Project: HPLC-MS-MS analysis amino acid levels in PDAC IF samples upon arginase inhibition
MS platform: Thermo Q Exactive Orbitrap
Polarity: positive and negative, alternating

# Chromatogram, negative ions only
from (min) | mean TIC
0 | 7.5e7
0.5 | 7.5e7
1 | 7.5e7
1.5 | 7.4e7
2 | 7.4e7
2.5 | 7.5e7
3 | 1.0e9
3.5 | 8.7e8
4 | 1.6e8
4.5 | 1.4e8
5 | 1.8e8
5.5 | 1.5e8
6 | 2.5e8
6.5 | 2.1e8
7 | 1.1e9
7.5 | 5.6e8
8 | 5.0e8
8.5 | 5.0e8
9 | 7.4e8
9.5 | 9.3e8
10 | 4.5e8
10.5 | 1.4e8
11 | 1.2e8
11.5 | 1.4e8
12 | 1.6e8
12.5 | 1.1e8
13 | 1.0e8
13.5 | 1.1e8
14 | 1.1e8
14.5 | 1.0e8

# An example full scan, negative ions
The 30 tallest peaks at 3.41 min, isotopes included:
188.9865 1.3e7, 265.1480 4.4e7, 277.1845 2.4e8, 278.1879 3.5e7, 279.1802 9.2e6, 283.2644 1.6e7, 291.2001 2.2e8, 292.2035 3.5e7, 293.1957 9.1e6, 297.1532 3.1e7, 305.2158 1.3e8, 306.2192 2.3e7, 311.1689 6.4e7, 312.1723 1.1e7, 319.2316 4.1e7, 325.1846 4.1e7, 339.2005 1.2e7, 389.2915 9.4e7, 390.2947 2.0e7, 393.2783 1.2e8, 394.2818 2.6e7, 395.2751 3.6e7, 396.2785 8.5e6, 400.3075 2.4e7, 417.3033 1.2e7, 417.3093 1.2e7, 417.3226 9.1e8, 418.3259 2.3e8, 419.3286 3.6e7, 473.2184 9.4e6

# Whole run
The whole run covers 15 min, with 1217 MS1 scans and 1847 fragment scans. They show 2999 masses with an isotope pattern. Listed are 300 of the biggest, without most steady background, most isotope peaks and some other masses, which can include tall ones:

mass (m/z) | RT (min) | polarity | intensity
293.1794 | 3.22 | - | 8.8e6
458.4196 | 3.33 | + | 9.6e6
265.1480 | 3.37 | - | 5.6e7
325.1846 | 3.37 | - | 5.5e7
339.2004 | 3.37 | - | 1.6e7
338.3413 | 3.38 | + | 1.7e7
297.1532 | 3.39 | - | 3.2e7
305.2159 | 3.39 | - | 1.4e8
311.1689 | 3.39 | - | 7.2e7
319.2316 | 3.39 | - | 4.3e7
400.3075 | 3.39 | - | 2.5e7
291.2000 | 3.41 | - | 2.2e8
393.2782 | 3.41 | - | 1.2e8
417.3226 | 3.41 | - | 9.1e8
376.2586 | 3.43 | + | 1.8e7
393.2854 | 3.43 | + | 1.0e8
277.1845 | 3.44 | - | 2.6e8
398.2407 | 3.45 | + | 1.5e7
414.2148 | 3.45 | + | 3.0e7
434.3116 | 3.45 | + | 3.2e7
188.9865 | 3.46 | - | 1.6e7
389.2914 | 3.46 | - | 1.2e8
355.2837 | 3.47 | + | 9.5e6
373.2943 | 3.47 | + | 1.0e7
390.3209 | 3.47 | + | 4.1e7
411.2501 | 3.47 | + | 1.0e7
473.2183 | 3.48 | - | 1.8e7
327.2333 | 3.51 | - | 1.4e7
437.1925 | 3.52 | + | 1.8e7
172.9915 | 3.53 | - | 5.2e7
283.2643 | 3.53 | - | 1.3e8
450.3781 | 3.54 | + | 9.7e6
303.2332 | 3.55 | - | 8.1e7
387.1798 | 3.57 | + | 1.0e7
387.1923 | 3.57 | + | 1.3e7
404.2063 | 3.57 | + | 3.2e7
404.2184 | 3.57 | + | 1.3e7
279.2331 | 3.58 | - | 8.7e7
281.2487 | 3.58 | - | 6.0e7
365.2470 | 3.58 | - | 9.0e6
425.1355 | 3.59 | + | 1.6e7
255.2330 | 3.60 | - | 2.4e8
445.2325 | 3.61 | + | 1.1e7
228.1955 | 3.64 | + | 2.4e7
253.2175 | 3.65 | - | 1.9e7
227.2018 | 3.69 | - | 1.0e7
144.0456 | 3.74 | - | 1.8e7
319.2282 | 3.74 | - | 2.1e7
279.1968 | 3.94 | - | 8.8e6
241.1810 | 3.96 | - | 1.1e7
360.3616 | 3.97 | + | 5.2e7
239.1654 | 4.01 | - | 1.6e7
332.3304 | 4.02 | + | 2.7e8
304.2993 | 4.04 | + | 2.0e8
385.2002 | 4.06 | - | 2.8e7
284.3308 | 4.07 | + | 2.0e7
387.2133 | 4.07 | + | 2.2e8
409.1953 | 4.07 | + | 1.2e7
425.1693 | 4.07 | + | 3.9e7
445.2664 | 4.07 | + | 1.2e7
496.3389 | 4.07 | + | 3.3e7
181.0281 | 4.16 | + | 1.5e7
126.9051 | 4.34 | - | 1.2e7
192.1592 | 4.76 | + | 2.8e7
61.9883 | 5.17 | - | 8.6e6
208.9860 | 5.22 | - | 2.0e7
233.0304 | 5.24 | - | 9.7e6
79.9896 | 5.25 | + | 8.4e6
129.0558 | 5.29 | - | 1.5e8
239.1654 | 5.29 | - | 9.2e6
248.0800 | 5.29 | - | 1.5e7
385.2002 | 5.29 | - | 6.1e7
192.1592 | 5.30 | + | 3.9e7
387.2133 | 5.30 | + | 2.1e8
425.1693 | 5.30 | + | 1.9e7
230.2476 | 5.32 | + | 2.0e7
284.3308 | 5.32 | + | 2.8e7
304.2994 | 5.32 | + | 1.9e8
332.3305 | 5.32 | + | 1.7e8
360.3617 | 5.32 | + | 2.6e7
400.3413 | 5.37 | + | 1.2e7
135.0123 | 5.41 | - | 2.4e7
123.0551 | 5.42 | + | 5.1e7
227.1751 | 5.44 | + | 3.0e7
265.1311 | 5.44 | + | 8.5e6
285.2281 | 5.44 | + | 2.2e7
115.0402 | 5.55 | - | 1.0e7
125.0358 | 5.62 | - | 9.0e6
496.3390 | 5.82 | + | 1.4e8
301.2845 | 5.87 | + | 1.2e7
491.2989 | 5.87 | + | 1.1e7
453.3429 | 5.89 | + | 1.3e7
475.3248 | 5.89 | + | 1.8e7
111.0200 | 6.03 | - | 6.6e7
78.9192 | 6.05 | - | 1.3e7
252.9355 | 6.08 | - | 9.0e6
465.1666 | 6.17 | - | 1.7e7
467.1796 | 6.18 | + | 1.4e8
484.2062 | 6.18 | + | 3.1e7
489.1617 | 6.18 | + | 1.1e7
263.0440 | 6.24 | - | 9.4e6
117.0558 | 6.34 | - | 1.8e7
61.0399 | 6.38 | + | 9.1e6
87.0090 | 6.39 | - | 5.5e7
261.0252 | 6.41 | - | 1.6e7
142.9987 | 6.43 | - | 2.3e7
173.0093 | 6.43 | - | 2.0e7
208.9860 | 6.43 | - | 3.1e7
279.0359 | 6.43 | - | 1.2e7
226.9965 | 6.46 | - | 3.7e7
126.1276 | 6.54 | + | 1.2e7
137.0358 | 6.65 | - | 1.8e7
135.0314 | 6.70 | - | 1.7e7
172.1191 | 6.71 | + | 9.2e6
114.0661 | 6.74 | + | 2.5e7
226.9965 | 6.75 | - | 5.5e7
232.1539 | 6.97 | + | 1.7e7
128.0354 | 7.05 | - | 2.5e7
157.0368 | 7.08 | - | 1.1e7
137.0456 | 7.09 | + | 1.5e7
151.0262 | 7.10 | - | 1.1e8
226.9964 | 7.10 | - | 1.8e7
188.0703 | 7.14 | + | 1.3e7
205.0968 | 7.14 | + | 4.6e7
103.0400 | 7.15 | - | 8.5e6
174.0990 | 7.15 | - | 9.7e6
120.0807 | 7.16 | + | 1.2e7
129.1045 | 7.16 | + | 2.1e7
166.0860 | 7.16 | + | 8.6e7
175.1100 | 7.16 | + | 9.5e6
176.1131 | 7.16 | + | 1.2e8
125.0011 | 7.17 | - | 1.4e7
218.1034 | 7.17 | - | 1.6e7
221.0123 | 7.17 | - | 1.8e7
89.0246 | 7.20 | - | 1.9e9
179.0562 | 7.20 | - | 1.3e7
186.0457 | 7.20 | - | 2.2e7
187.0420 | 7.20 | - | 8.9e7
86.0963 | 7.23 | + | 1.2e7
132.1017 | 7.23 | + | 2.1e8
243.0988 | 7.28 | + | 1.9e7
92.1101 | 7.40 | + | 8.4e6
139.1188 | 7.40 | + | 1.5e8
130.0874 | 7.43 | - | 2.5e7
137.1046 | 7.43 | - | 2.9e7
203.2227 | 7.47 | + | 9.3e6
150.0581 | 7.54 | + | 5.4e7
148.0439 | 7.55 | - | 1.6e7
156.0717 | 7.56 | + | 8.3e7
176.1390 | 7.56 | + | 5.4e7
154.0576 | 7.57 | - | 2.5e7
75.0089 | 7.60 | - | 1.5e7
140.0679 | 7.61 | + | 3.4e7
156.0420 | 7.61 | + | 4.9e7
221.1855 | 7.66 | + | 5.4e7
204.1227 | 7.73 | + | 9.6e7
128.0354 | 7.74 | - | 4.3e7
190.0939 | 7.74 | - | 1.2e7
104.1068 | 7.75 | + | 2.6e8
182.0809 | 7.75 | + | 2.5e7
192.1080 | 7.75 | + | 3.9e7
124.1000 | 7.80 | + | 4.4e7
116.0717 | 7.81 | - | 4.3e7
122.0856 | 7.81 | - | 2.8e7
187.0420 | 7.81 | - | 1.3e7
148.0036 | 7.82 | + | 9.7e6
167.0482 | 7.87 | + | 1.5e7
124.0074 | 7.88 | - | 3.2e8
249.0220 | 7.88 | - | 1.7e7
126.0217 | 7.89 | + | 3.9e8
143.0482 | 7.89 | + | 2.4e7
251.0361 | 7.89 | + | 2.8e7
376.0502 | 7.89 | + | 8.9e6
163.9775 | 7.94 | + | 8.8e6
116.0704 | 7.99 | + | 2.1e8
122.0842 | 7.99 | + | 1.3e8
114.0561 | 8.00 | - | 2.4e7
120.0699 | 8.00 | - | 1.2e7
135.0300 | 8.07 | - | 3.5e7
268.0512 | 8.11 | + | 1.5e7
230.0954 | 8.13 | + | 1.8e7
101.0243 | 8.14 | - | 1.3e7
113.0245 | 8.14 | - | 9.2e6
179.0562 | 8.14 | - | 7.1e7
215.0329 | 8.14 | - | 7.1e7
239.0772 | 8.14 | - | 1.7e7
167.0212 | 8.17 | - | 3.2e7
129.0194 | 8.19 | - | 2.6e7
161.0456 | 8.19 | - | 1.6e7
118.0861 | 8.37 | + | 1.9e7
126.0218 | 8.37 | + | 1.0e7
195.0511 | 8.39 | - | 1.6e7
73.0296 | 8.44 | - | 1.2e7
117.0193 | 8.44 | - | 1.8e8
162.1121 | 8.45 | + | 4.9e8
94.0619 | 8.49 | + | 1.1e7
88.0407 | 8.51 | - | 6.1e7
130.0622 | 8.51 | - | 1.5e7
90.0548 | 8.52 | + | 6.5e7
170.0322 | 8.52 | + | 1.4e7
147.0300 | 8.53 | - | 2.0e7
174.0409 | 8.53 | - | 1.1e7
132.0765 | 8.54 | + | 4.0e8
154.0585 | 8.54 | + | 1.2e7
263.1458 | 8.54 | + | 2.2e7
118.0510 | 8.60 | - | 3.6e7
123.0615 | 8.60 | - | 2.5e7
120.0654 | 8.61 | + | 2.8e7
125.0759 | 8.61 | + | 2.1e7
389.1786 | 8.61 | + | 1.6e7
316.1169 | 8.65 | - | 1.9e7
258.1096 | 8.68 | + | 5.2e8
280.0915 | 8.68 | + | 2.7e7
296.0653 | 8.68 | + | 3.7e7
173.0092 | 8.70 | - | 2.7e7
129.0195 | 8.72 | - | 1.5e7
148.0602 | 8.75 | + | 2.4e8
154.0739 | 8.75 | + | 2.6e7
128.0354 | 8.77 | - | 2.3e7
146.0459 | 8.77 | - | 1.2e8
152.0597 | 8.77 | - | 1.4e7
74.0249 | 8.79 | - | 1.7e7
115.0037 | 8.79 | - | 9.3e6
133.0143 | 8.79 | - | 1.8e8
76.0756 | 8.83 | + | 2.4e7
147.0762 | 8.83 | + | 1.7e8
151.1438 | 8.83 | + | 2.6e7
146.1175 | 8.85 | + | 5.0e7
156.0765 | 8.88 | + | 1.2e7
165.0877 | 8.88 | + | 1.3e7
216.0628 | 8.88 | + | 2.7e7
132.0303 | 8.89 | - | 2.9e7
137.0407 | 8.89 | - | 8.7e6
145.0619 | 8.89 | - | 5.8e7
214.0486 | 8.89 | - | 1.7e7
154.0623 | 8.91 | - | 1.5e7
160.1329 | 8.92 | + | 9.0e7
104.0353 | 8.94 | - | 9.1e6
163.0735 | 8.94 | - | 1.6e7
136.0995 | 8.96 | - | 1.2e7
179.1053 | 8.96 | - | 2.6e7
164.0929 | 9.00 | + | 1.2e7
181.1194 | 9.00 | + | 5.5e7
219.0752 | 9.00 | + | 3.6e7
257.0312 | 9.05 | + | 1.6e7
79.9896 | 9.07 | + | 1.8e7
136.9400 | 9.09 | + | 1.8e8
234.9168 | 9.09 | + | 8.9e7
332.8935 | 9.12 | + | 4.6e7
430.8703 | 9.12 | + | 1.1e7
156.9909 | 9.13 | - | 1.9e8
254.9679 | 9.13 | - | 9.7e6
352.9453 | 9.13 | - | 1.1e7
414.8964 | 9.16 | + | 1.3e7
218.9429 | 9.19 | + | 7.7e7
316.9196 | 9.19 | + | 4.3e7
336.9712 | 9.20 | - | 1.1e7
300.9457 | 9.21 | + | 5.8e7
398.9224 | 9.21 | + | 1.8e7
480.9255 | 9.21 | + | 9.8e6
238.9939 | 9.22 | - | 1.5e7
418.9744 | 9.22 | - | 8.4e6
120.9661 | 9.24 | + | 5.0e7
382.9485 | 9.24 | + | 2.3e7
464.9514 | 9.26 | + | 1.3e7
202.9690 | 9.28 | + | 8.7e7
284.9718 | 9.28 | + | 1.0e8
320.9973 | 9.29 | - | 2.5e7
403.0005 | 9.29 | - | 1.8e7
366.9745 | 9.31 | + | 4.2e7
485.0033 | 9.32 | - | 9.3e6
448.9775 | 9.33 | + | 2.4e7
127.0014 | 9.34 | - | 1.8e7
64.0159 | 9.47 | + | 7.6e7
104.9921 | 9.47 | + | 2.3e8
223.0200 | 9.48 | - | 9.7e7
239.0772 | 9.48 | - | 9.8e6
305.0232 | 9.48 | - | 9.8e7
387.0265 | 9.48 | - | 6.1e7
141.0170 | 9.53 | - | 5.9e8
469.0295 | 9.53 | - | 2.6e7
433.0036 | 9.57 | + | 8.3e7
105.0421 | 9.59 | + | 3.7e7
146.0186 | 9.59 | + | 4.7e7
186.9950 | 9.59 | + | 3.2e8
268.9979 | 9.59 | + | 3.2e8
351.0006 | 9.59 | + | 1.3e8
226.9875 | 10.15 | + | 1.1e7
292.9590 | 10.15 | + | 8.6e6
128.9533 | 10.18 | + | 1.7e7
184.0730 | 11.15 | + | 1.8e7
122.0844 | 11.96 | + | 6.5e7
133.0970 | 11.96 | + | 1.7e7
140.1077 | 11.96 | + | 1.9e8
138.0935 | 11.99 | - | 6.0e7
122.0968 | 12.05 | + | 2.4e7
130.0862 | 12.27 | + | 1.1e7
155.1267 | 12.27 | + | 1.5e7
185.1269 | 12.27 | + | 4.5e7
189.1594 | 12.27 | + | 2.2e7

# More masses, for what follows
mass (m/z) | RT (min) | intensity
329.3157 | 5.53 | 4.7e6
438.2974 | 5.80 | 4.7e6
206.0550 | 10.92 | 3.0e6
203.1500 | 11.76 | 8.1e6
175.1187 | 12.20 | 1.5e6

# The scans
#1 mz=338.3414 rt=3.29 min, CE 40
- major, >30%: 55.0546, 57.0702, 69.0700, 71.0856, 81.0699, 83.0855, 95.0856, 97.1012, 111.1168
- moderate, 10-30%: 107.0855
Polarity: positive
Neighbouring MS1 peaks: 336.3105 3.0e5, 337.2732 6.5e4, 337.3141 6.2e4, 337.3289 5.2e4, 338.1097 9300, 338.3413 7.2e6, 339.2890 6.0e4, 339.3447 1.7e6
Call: Lipid FA 22:1 amide (C22H43NO, [M+H]+), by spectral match.
Peaks:
  55.0546 C4H7+
  57.0702 C4H9+
  69.0700 C5H9+
  71.0856 C5H11+
  81.0699 C6H9+
  83.0855 C6H11+
  95.0856 C7H11+
  97.1012 C7H13+
  107.0855 C8H11+
  111.1168 C8H15+

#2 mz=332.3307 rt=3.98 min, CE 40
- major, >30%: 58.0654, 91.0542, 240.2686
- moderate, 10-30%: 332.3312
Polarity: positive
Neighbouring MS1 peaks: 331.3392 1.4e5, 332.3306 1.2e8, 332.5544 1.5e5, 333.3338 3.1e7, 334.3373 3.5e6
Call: Benzyl-dimethyl-tetradecylammonium, CCCCCCCCCCCCCC[N+](C)(C)Cc1ccccc1 or a close isomer (C23H42N, [M]+). (p = 0.97).
Peaks:
  58.0654 C3H8N+
  91.0542 C7H7+
  240.2686 C16H34N+ (loss of C7H8)
  332.3312 C23H42N+ precursor

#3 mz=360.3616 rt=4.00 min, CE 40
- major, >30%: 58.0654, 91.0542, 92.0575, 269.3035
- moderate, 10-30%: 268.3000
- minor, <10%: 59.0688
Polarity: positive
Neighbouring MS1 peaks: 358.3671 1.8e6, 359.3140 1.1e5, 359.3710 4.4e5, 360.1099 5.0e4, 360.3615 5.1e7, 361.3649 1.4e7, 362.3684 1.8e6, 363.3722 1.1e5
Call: Cetalkonium, CCCCCCCCCCCCCCCC[N+](C)(C)Cc1ccccc1 or a close isomer (C25H46N, [M]+). A better scan would help confirm this. (p = 0.90).
Peaks:
  58.0654 C3H8N+
  91.0542 C7H7+
  268.3000 C18H38N+ (loss of C7H8)

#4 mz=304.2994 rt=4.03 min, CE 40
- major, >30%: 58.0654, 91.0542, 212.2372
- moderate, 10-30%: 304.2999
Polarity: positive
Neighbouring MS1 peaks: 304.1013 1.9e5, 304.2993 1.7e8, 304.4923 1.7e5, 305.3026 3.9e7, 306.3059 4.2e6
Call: Tentatively Benzododecinium, CCCCCCCCCCCC[N+](C)(C)Cc1ccccc1 or a related isomer (C21H38N, [M]+). (p = 0.66).
Peaks:
  58.0654 C3H8N+
  91.0542 C7H7+
  212.2372 C14H30N+ (loss of C7H8)
  304.2999 C21H38N+ precursor

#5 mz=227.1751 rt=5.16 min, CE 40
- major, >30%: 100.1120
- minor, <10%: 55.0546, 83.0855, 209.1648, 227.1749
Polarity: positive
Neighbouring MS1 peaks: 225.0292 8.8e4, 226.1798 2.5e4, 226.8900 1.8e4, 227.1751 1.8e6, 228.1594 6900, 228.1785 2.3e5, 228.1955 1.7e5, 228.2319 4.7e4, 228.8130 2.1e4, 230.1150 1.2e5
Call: Tentatively 1,8-diazacyclotetradecane-2,7-dione, O=C1CCCCC(=O)NCCCCCCN1 (C12H22N2O2, [M+H]+). (p = 0.64).
Chance of each structure for C12H22N2O2 [M+H]+:
  1,8-diazacyclotetradecane-2,7-dione, O=C1CCCCC(=O)NCCCCCCN1 64%
  something else 36%
Peaks:
  55.0546 C4H7+ (loss of C8H16N2O2)
  83.0855 C6H11+ (loss of C6H12N2O2)
  100.1120 C6H14N+ (loss of C6H9NO2)
  209.1648 C12H21N2O+ (loss of H2O)
  227.1749 C12H23N2O2+ precursor

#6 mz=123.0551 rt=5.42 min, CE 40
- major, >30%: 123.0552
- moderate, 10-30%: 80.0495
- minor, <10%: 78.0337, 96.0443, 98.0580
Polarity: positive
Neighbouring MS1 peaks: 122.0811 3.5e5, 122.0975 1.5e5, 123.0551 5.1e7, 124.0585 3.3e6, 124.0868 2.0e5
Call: Likely Nicotinamide, NC(=O)c1cccnc1 (C6H6N2O, [M+H]+). (p = 0.89).
Chance of each structure for C6H6N2O [M+H]+:
  Nicotinamide, NC(=O)c1cccnc1 89%
  something else 11%
Peaks:
  78.0337 C5H4N+ (loss of CH3NO)
  80.0495 C5H6N+ (loss of HNCO)
  96.0443 C5H6NO+ (loss of HCN)
  123.0552 C6H7N2O+ precursor

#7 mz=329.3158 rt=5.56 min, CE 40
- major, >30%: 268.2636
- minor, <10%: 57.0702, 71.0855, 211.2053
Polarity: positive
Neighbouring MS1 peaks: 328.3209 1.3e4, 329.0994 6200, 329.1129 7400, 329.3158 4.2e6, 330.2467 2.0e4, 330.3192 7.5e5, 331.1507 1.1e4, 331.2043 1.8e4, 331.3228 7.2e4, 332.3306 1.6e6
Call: Likely N,N-dimethyl-3-(tetradecanoylamino)propan-1-amine oxide, CCCCCCCCCCCCCC(=O)NCCC[N+](C)(C)[O-] or a close isomer (C19H40N2O2, [M+H]+). (p = 0.78).
Peaks:
  268.2636 C17H34NO+ (loss of C2H7NO)

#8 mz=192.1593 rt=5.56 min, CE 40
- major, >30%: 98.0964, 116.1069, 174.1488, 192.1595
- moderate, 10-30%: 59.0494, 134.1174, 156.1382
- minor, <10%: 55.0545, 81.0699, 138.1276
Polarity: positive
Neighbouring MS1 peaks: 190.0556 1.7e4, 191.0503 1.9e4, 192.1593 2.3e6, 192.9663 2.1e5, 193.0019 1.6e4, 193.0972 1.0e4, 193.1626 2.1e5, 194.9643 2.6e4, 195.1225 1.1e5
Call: Putatively Triisopropanolamine (C9H21NO3, [M+H]+): CC(O)CN(CC(C)O)CC(C)O.
Peaks:
  59.0494 C3H7O+ (loss of C6H15NO2)
  81.0699 C6H9+
  98.0964 C6H12N+
  116.1069 C6H14NO+ (loss of C3H8O2)
  138.1276 C9H16N+ (loss of 3 H2O)
  156.1382 C9H18NO+ (loss of 2 H2O)
  174.1488 C9H20NO2+ (loss of H2O)
  192.1595 C9H22NO3+ precursor

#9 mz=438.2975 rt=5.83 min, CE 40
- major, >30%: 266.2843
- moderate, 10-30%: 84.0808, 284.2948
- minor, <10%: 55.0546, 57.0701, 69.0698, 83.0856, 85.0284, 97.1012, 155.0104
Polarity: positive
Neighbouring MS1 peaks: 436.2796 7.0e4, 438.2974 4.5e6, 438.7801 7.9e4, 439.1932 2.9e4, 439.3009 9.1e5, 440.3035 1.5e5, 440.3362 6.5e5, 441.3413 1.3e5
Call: Level 3: C21H44NO6P | [M+H]+ | LPE O-16:1 or isomer.
Peaks:
  83.0856 C6H11+
  84.0808 C5H10N+
  97.1012 C7H13+
  155.0104 C3H8O5P+
  266.2843 C18H36N+ (loss of C3H9O6P)
  284.2948 C18H38NO+ (loss of C3H7O5P)

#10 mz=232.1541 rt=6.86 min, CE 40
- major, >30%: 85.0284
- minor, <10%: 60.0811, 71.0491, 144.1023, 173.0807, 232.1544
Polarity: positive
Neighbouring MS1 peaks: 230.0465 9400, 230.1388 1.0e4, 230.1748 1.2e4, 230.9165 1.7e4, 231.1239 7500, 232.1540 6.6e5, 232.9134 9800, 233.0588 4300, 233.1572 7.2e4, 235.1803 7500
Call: C11H22NO4, seen as [M]+: CAR 4:0.
Peaks:
  60.0811 C3H10N+ (loss of C8H12O4)
  71.0491 C4H7O+ (loss of C7H15NO3)
  85.0284 C4H5O2+ (loss of C7H17NO2)
  144.1023 C7H14NO2+ (loss of C4H8O2)
  173.0807 C8H13O4+ (loss of C3H9N)
  232.1544 C11H22NO4+ precursor

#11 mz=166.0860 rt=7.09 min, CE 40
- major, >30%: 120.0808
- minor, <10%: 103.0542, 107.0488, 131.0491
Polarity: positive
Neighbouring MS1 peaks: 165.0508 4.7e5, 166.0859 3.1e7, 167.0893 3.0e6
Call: Best structure, with high confidence: Phenylalanine, NC(Cc1ccccc1)C(=O)O (C9H11NO2, [M+H]+). (p = 0.94).
Chance of each structure for C9H11NO2 [M+H]+:
  Phenylalanine, NC(Cc1ccccc1)C(=O)O 94%
  something else 6%
Peaks:
  103.0542 C8H7+ (loss of CH5NO2)
  120.0808 C8H10N+ phenylalanine immonium

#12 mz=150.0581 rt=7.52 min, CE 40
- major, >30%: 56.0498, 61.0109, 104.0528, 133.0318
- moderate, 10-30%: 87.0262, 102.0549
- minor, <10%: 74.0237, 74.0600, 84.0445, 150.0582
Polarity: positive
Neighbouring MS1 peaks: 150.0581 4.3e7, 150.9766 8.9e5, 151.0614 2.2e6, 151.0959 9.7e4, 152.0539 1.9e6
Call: C5H11NO2S, seen as [M+H]+. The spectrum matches Methionine, CSCCC(N)C(=O)O (MSI level 2).
Peaks:
  56.0498 C3H6N+ (loss of C2H6O2S)
  61.0109 C2H5S+ (loss of C3H7NO2)
  74.0237 C2H4NO2+ (loss of C3H8S)
  74.0600 C3H8NO+ (loss of C2H4OS)
  84.0445 C4H6NO+
  87.0262 C4H7S+ (loss of CH5NO2)
  102.0549 C4H8NO2+ (loss of CH4S)
  104.0528 C4H10NS+ (loss of CH2O2)
  133.0318 C5H9O2S+ (loss of NH3)
  150.0582 C5H12NO2S+ precursor

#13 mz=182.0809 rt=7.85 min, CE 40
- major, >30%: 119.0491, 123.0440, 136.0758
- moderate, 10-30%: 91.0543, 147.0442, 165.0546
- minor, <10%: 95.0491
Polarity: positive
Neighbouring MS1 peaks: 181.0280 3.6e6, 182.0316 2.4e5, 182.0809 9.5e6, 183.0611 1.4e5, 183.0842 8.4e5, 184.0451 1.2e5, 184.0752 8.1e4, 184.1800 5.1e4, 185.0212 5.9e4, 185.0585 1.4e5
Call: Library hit: Tyrosine; C9H11NO3; [M+H]+; NC(Cc1ccc(O)cc1)C(=O)O.
Peaks:
  91.0543 C7H7+ (loss of C2H5NO3)
  95.0491 C6H7O+ (loss of C3H5NO2)
  119.0491 C8H7O+ (loss of CH5NO2)
  123.0440 C7H7O2+ (loss of C2H5NO)
  136.0758 C8H10NO+ (loss of CH2O2)
  147.0442 C9H7O2+ (loss of H2O + NH3)
  165.0546 C9H9O3+ (loss of NH3)

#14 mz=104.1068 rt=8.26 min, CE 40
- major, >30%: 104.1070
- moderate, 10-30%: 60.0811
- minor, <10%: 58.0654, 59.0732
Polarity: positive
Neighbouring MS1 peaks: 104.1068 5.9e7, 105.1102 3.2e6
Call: Best structure, with high confidence: Choline, C[N+](C)(C)CCO (C5H14NO, [M]+). (p = 0.93). Likely class: Organonitrogen compounds.
Chance of each structure for C5H14NO [M]+:
  Choline, C[N+](C)(C)CCO 93%
  something else 7%
Peaks:
  58.0654 C3H8N+ dimethyliminium
  60.0811 C3H10N+ protonated trimethylamine
  104.1070 C5H14NO+ precursor

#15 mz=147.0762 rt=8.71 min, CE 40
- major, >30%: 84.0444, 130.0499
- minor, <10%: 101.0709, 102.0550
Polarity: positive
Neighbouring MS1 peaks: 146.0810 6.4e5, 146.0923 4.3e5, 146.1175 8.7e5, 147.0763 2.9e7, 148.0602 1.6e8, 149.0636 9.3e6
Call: Glutamine, C5H10N2O3, [M+H]+, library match (level 2). SMILES N=C(O)CCC(N)C(=O)O.
Peaks:
  84.0444 C4H6NO+ (loss of CH5NO2)
  101.0709 C4H9N2O+ (loss of CH2O2)
  102.0550 C4H8NO2+ (loss of CH3NO)
  130.0499 C5H8NO3+ (loss of NH3)

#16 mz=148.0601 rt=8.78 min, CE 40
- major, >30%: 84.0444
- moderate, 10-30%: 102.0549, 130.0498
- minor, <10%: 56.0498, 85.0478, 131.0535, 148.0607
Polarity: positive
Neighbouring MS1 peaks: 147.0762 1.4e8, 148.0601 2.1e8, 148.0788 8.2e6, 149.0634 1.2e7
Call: [M+H]+, C5H9NO4, NC(CCC(=O)O)C(=O)O, glutamic acid [level 2].
Peaks:
  56.0498 C3H6N+ (loss of C2H4O4)
  84.0444 C4H6NO+ (loss of CH2O2 + H2O)
  102.0549 C4H8NO2+ (loss of CH2O2)
  130.0498 C5H8NO3+ (loss of H2O)
  148.0607 C5H10NO4+ precursor

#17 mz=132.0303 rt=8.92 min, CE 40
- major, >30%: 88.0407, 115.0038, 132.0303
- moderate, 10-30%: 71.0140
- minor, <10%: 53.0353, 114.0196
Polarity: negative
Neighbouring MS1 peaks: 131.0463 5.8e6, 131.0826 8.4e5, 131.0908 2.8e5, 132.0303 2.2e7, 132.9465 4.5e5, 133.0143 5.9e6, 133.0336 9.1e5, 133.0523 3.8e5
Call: Best structure, with high confidence: Aspartic acid, NC(CC(=O)O)C(=O)O (C4H7NO4, [M-H]-). (p = 0.97). Likely class: Carboxylic acids and derivatives.
Chance of each structure for C4H7NO4 [M-H]-:
  Aspartic acid, NC(CC(=O)O)C(=O)O 97%
  something else 3%
Peaks:
  71.0140 C3H3O2- (loss of CH3NO2)
  88.0407 C3H6NO2- (loss of CO2)
  114.0196 C4H4NO3- (loss of H2O)
  115.0038 C4H3O4- (loss of NH3)
  132.0303 C4H6NO4- precursor

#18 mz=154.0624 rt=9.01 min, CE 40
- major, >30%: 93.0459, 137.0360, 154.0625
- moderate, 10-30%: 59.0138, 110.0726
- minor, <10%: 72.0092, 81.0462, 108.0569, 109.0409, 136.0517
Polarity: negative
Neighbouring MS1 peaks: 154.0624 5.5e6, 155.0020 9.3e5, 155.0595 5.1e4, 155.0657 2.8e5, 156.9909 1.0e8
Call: Putatively histidine (C6H9N3O2, [M-H]-): NC(Cc1cnc[nH]1)C(=O)O.
Peaks:
  72.0092 C2H2NO2- (loss of C4H6N2)
  81.0462 C4H5N2- (*Cc1cnc[nH]1)
  93.0459 C5H5N2- (loss of CH3NO2)
  108.0569 C5H6N3- (loss of CH2O2)
  109.0409 C5H5N2O- (loss of CH3NO)
  110.0726 C5H8N3- (loss of CO2)
  136.0517 C6H6N3O- (loss of H2O)
  137.0360 C6H5N2O2- (loss of NH3)
  154.0625 C6H8N3O2- precursor

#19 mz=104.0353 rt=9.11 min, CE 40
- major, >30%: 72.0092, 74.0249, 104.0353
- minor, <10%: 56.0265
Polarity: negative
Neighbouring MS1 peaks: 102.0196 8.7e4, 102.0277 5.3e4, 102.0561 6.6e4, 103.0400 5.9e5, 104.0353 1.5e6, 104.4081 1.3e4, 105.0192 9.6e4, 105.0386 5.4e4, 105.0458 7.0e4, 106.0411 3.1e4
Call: Likely SERINE, NC(CO)C(=O)O (C3H7NO3, [M-H]-). (p = 0.89).
Chance of each structure for C3H7NO3 [M-H]-:
  SERINE, NC(CO)C(=O)O 89%
  something else 11%
Peaks:
  72.0092 C2H2NO2- (loss of CH4O)
  74.0249 C2H4NO2- glycinate
  104.0353 C3H6NO3- precursor

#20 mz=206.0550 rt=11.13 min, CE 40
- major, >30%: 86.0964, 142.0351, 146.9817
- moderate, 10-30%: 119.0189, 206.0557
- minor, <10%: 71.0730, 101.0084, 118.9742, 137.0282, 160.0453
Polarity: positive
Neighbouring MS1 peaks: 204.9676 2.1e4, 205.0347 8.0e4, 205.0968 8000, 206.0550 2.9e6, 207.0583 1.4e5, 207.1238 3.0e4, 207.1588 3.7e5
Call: Tentatively Phosphocholine, C[N+](C)(C)CCOP(=O)([O-])O (C5H14NO4P, [M+Na]+). (p = 0.64).
Chance of each structure for C5H14NO4P [M+Na]+:
  Phosphocholine, C[N+](C)(C)CCOP(=O)([O-])O 64%
  something else 36%
Peaks:
  86.0964 C5H12N+ (loss of H2NaO4P)
  146.9817 C2H5NaO4P+ (loss of C3H9N)
  206.0557 C5H14NNaO4P+ precursor

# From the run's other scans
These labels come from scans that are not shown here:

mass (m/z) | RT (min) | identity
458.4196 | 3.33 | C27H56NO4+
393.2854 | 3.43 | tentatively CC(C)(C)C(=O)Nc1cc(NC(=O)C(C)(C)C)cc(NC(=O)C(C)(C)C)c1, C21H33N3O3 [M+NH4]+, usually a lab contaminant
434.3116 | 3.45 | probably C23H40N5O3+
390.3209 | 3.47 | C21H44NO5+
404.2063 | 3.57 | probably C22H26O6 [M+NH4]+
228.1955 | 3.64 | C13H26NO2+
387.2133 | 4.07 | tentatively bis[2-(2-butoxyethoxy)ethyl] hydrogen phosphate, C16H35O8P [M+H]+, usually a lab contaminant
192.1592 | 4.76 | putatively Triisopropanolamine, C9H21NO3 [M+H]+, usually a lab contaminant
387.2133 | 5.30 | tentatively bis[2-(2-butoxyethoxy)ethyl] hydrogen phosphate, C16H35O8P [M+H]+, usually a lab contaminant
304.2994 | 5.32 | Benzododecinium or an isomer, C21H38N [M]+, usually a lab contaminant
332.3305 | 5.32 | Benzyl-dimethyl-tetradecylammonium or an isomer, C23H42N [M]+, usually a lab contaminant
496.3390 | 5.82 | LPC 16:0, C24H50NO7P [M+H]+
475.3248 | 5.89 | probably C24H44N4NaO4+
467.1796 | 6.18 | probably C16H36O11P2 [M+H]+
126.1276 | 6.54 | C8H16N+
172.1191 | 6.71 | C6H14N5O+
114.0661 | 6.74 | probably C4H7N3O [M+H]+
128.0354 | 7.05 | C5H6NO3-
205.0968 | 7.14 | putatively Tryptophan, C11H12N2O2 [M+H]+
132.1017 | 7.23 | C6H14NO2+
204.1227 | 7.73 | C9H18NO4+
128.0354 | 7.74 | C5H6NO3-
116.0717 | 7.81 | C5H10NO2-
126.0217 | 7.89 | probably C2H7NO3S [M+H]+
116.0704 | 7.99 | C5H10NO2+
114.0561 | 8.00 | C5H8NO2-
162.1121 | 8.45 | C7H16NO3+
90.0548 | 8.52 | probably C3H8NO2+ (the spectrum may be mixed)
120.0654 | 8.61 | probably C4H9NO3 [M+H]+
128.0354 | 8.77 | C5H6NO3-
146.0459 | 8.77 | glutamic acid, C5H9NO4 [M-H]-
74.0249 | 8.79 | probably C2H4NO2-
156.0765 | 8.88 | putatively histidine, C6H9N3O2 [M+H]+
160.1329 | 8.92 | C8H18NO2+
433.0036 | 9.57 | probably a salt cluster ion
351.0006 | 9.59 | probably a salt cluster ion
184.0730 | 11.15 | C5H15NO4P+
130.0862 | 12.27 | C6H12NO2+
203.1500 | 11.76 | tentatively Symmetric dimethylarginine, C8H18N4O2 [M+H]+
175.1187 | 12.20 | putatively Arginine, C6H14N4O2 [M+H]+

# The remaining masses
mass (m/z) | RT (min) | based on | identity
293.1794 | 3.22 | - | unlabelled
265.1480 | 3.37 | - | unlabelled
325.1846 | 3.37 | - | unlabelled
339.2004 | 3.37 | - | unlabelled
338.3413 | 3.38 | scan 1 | putatively FA 22:1 amide, C22H43NO [M+H]+, usually a lab contaminant
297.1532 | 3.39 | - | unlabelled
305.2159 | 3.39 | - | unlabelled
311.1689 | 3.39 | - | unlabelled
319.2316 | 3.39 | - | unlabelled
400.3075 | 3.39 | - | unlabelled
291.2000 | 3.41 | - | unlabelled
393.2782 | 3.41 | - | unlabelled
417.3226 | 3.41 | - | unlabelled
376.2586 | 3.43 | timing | probably [M+H]+ of the molecule that gives 393.2854 (C21H33N3O3), usually a lab contaminant
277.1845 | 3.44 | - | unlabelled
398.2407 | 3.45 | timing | probably [M+Na]+ of the molecule that gives 393.2854 (C21H33N3O3), usually a lab contaminant
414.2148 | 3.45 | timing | probably [M+K]+ of the molecule that gives 393.2854 (C21H33N3O3), usually a lab contaminant
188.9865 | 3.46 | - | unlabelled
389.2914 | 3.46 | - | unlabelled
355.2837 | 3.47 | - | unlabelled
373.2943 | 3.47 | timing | probably [M+H]+ of the molecule that gives 390.3209 (C21H40O5)
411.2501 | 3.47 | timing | probably [M+K]+ of the molecule that gives 390.3209 (C21H40O5)
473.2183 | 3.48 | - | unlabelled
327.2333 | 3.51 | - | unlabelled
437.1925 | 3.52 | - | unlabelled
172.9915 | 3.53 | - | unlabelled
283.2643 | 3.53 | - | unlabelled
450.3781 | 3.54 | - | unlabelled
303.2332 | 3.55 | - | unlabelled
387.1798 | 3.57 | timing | probably [M+H]+ of the molecule that gives 404.2063 (C22H26O6)
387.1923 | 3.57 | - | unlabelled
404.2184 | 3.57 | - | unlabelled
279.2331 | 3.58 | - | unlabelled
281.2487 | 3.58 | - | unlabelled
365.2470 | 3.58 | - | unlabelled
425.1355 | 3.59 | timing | probably [M+K]+ of the molecule that gives 404.2063 (C22H26O6)
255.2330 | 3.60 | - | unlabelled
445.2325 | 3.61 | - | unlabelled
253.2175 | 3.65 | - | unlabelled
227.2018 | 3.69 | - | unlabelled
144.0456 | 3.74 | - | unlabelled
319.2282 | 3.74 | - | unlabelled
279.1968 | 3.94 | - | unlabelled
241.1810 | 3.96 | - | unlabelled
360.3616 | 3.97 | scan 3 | likely Cetalkonium or an isomer, C25H46N [M]+, usually a lab contaminant
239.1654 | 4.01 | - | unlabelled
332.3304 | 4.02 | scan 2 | Benzyl-dimethyl-tetradecylammonium or an isomer, C23H42N [M]+, usually a lab contaminant
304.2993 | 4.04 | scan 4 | tentatively Benzododecinium or an isomer, C21H38N [M]+, usually a lab contaminant
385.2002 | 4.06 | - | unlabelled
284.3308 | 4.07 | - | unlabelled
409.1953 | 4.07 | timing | probably [M+Na]+ of the molecule that gives 387.2133 (C16H35O8P), usually a lab contaminant
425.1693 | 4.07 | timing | probably [M+K]+ of the molecule that gives 387.2133 (C16H35O8P), usually a lab contaminant
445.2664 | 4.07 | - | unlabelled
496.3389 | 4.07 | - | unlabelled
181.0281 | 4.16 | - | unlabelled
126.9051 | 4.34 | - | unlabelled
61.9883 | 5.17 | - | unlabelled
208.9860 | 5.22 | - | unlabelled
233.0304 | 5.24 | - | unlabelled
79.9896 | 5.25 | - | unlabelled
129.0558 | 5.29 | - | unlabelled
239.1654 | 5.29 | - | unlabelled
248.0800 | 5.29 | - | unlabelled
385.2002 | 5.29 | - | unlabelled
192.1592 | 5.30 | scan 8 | putatively Triisopropanolamine, C9H21NO3 [M+H]+, usually a lab contaminant
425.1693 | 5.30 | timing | probably [M+K]+ of the molecule that gives 387.2133 (C16H35O8P), usually a lab contaminant
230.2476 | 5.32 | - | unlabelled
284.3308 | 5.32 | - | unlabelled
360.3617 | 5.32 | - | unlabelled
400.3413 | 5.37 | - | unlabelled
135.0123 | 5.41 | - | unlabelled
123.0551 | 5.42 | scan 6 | likely Nicotinamide, C6H6N2O [M+H]+
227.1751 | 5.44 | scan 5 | tentatively 1,8-diazacyclotetradecane-2,7-dione, C12H22N2O2 [M+H]+, usually a lab contaminant
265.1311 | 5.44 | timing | probably [M+K]+ of the molecule that gives 227.1751 (tentatively 1,8-diazacyclotetradecane-2,7-dione), usually a lab contaminant
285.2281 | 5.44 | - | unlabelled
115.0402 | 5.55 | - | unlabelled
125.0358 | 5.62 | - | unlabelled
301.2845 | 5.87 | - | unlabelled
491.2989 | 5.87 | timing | probably [M+K]+ of the molecule that gives 475.3248 (C24H44N4O4)
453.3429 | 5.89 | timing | probably [M+H]+ of the molecule that gives 475.3248 (C24H44N4O4)
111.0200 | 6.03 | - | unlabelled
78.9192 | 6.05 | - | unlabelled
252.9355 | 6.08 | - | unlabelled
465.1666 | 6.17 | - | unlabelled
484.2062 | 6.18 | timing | probably [M+NH4]+ of the molecule that gives 467.1796 (C16H36O11P2)
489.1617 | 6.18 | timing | probably [M+Na]+ of the molecule that gives 467.1796 (C16H36O11P2)
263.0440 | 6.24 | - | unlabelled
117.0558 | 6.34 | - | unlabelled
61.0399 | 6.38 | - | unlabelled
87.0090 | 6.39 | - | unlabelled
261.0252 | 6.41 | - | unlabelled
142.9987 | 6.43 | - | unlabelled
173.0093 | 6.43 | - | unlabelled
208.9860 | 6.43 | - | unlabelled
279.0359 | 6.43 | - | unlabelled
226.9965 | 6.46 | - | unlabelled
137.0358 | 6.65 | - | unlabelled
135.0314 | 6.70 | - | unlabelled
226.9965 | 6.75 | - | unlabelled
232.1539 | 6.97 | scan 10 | putatively CAR 4:0, C11H22NO4 [M]+
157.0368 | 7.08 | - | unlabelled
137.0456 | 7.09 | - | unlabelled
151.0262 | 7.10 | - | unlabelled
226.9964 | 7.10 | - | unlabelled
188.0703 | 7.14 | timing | probably [M+H-NH3]+ of the molecule that gives 205.0968 (putatively Tryptophan)
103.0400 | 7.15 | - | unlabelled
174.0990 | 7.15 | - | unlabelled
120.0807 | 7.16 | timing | probably an in-source fragment of the molecule that gives 166.0860 (Phenylalanine)
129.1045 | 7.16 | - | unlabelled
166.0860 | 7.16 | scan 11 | Phenylalanine, C9H11NO2 [M+H]+
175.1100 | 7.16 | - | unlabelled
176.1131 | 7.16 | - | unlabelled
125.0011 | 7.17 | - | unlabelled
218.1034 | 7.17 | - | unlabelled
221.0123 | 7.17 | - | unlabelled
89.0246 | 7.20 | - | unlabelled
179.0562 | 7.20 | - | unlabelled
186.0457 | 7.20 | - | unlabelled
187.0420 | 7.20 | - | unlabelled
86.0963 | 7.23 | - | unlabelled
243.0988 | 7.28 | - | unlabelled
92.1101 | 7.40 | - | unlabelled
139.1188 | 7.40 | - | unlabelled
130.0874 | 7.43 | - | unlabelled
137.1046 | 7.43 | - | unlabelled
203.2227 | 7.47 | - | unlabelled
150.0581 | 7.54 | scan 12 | putatively Methionine, C5H11NO2S [M+H]+
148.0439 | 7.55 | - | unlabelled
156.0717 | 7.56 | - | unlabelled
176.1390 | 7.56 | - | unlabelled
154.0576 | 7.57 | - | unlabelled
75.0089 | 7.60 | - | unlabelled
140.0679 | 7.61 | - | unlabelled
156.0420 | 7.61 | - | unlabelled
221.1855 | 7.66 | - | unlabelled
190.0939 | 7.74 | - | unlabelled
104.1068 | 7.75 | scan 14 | Choline, C5H14NO [M]+
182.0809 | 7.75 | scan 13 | putatively Tyrosine, C9H11NO3 [M+H]+
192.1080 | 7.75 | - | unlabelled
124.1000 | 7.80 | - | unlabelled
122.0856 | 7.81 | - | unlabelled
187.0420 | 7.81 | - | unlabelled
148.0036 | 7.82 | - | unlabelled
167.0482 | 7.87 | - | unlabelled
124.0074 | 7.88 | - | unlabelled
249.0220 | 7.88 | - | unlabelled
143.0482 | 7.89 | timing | probably [M+NH4]+ of the molecule that gives 126.0217 (C2H7NO3S)
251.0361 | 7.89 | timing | probably [2M+H]+ of the molecule that gives 126.0217 (C2H7NO3S)
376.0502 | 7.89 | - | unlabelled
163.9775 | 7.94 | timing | probably [M+K]+ of the molecule that gives 126.0217 (C2H7NO3S)
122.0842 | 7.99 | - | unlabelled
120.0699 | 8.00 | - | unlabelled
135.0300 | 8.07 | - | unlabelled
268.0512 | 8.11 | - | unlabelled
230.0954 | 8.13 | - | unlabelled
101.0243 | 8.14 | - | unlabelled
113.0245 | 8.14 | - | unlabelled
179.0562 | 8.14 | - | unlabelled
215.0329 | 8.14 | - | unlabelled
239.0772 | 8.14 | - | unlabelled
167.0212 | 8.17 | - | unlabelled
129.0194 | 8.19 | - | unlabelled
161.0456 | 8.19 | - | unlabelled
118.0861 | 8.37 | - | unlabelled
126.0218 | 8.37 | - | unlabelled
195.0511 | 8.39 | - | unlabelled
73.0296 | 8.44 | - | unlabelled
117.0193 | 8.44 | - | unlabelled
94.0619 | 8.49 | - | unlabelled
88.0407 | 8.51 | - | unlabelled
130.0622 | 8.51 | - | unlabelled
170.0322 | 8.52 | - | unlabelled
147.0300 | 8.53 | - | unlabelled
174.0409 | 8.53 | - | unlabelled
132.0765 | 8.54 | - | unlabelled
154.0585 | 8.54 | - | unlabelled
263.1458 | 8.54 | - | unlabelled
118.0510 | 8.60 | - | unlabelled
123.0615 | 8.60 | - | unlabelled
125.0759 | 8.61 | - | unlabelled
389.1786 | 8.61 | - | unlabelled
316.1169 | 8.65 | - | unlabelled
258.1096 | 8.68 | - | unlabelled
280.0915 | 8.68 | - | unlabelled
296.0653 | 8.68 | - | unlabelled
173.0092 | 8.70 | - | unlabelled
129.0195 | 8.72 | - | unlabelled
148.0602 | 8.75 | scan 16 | putatively glutamic acid, C5H9NO4 [M+H]+
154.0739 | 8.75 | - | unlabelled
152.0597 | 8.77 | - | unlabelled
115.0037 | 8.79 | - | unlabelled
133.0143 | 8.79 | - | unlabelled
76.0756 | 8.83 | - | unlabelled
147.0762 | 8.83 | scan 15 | putatively Glutamine, C5H10N2O3 [M+H]+
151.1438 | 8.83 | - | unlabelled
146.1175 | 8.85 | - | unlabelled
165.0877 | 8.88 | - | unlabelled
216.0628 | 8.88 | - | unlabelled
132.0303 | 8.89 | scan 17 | Aspartic acid, C4H7NO4 [M-H]-
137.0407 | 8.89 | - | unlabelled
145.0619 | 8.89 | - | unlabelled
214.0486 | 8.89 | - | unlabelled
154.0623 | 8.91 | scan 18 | putatively histidine, C6H9N3O2 [M-H]-
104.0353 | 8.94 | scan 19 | likely SERINE, C3H7NO3 [M-H]-
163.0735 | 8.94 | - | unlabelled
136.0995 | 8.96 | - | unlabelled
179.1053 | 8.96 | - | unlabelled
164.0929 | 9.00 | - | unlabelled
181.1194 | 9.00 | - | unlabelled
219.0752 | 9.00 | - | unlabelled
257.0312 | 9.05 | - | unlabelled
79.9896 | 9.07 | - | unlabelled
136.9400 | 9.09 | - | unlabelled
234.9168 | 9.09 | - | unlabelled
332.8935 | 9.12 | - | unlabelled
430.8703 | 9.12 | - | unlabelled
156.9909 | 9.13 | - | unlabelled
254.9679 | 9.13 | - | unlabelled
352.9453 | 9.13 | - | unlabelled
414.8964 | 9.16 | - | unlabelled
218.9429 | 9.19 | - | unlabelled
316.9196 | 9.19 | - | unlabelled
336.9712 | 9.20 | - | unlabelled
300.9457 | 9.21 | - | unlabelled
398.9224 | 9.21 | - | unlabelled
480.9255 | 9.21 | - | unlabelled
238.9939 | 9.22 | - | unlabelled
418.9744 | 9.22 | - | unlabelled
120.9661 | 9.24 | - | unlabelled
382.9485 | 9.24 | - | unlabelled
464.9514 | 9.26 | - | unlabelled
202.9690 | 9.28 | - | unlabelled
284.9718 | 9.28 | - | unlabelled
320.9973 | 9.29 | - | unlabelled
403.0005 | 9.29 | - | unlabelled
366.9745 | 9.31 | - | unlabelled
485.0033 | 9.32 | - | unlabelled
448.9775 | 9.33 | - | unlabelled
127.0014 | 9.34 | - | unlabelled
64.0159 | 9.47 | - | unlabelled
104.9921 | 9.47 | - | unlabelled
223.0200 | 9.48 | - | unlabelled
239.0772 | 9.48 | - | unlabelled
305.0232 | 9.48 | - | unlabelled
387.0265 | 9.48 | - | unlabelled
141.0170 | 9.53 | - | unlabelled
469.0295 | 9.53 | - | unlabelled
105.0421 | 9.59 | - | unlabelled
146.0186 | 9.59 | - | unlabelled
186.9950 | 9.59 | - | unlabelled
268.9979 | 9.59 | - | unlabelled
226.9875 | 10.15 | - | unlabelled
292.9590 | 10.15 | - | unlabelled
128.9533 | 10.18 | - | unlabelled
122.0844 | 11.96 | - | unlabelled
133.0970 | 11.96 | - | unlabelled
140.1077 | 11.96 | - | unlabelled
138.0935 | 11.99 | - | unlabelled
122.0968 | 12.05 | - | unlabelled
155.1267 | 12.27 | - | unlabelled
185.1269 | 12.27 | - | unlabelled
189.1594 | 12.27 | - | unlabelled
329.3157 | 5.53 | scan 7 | likely N,N-dimethyl-3-(tetradecanoylamino)propan-1-amine oxide or an isomer, C19H40N2O2 [M+H]+, usually a lab contaminant
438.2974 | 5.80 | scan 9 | tentatively LPE O-16:1 or an isomer, C21H44NO6P [M+H]+
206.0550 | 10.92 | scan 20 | tentatively Phosphocholine, C5H14NO4P [M+Na]+

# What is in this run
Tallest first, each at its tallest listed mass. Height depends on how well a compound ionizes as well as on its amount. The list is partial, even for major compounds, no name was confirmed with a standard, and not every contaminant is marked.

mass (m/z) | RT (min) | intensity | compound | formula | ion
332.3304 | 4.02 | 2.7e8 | Benzyl-dimethyl-tetradecylammonium or an isomer, usually a lab contaminant | C23H42N | [M]+
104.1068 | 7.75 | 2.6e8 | Choline | C5H14NO | [M]+
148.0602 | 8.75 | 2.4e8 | putatively glutamic acid | C5H9NO4 | [M+H]+
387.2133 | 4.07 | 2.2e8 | tentatively bis[2-(2-butoxyethoxy)ethyl] hydrogen phosphate, usually a lab contaminant | C16H35O8P | [M+H]+
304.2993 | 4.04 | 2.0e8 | tentatively Benzododecinium or an isomer, usually a lab contaminant | C21H38N | [M]+
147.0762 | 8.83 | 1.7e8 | putatively Glutamine | C5H10N2O3 | [M+H]+
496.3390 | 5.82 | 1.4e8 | LPC 16:0 | C24H50NO7P | [M+H]+
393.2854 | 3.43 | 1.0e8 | tentatively CC(C)(C)C(=O)Nc1cc(NC(=O)C(C)(C)C)cc(NC(=O)C(C)(C)C)c1, usually a lab contaminant | C21H33N3O3 | [M+NH4]+
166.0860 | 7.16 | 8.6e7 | Phenylalanine | C9H11NO2 | [M+H]+
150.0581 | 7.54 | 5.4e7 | putatively Methionine | C5H11NO2S | [M+H]+
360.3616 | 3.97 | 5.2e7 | likely Cetalkonium or an isomer, usually a lab contaminant | C25H46N | [M]+
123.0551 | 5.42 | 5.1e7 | likely Nicotinamide | C6H6N2O | [M+H]+
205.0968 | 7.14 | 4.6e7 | putatively Tryptophan | C11H12N2O2 | [M+H]+
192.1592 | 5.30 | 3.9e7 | putatively Triisopropanolamine, usually a lab contaminant | C9H21NO3 | [M+H]+
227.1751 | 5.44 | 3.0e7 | tentatively 1,8-diazacyclotetradecane-2,7-dione, usually a lab contaminant | C12H22N2O2 | [M+H]+
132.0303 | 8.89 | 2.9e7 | Aspartic acid | C4H7NO4 | [M-H]-
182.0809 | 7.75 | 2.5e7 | putatively Tyrosine | C9H11NO3 | [M+H]+
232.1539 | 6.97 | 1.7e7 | putatively CAR 4:0 | C11H22NO4 | [M]+
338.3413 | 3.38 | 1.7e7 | putatively FA 22:1 amide, usually a lab contaminant | C22H43NO | [M+H]+
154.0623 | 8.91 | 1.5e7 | putatively histidine | C6H9N3O2 | [M-H]-
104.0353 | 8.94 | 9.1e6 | likely SERINE | C3H7NO3 | [M-H]-
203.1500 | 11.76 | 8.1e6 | tentatively Symmetric dimethylarginine | C8H18N4O2 | [M+H]+
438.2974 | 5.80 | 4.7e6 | tentatively LPE O-16:1 or an isomer | C21H44NO6P | [M+H]+
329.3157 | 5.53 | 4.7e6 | likely N,N-dimethyl-3-(tetradecanoylamino)propan-1-amine oxide or an isomer, usually a lab contaminant | C19H40N2O2 | [M+H]+
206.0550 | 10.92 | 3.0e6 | tentatively Phosphocholine | C5H14NO4P | [M+Na]+
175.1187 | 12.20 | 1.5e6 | putatively Arginine | C6H14N4O2 | [M+H]+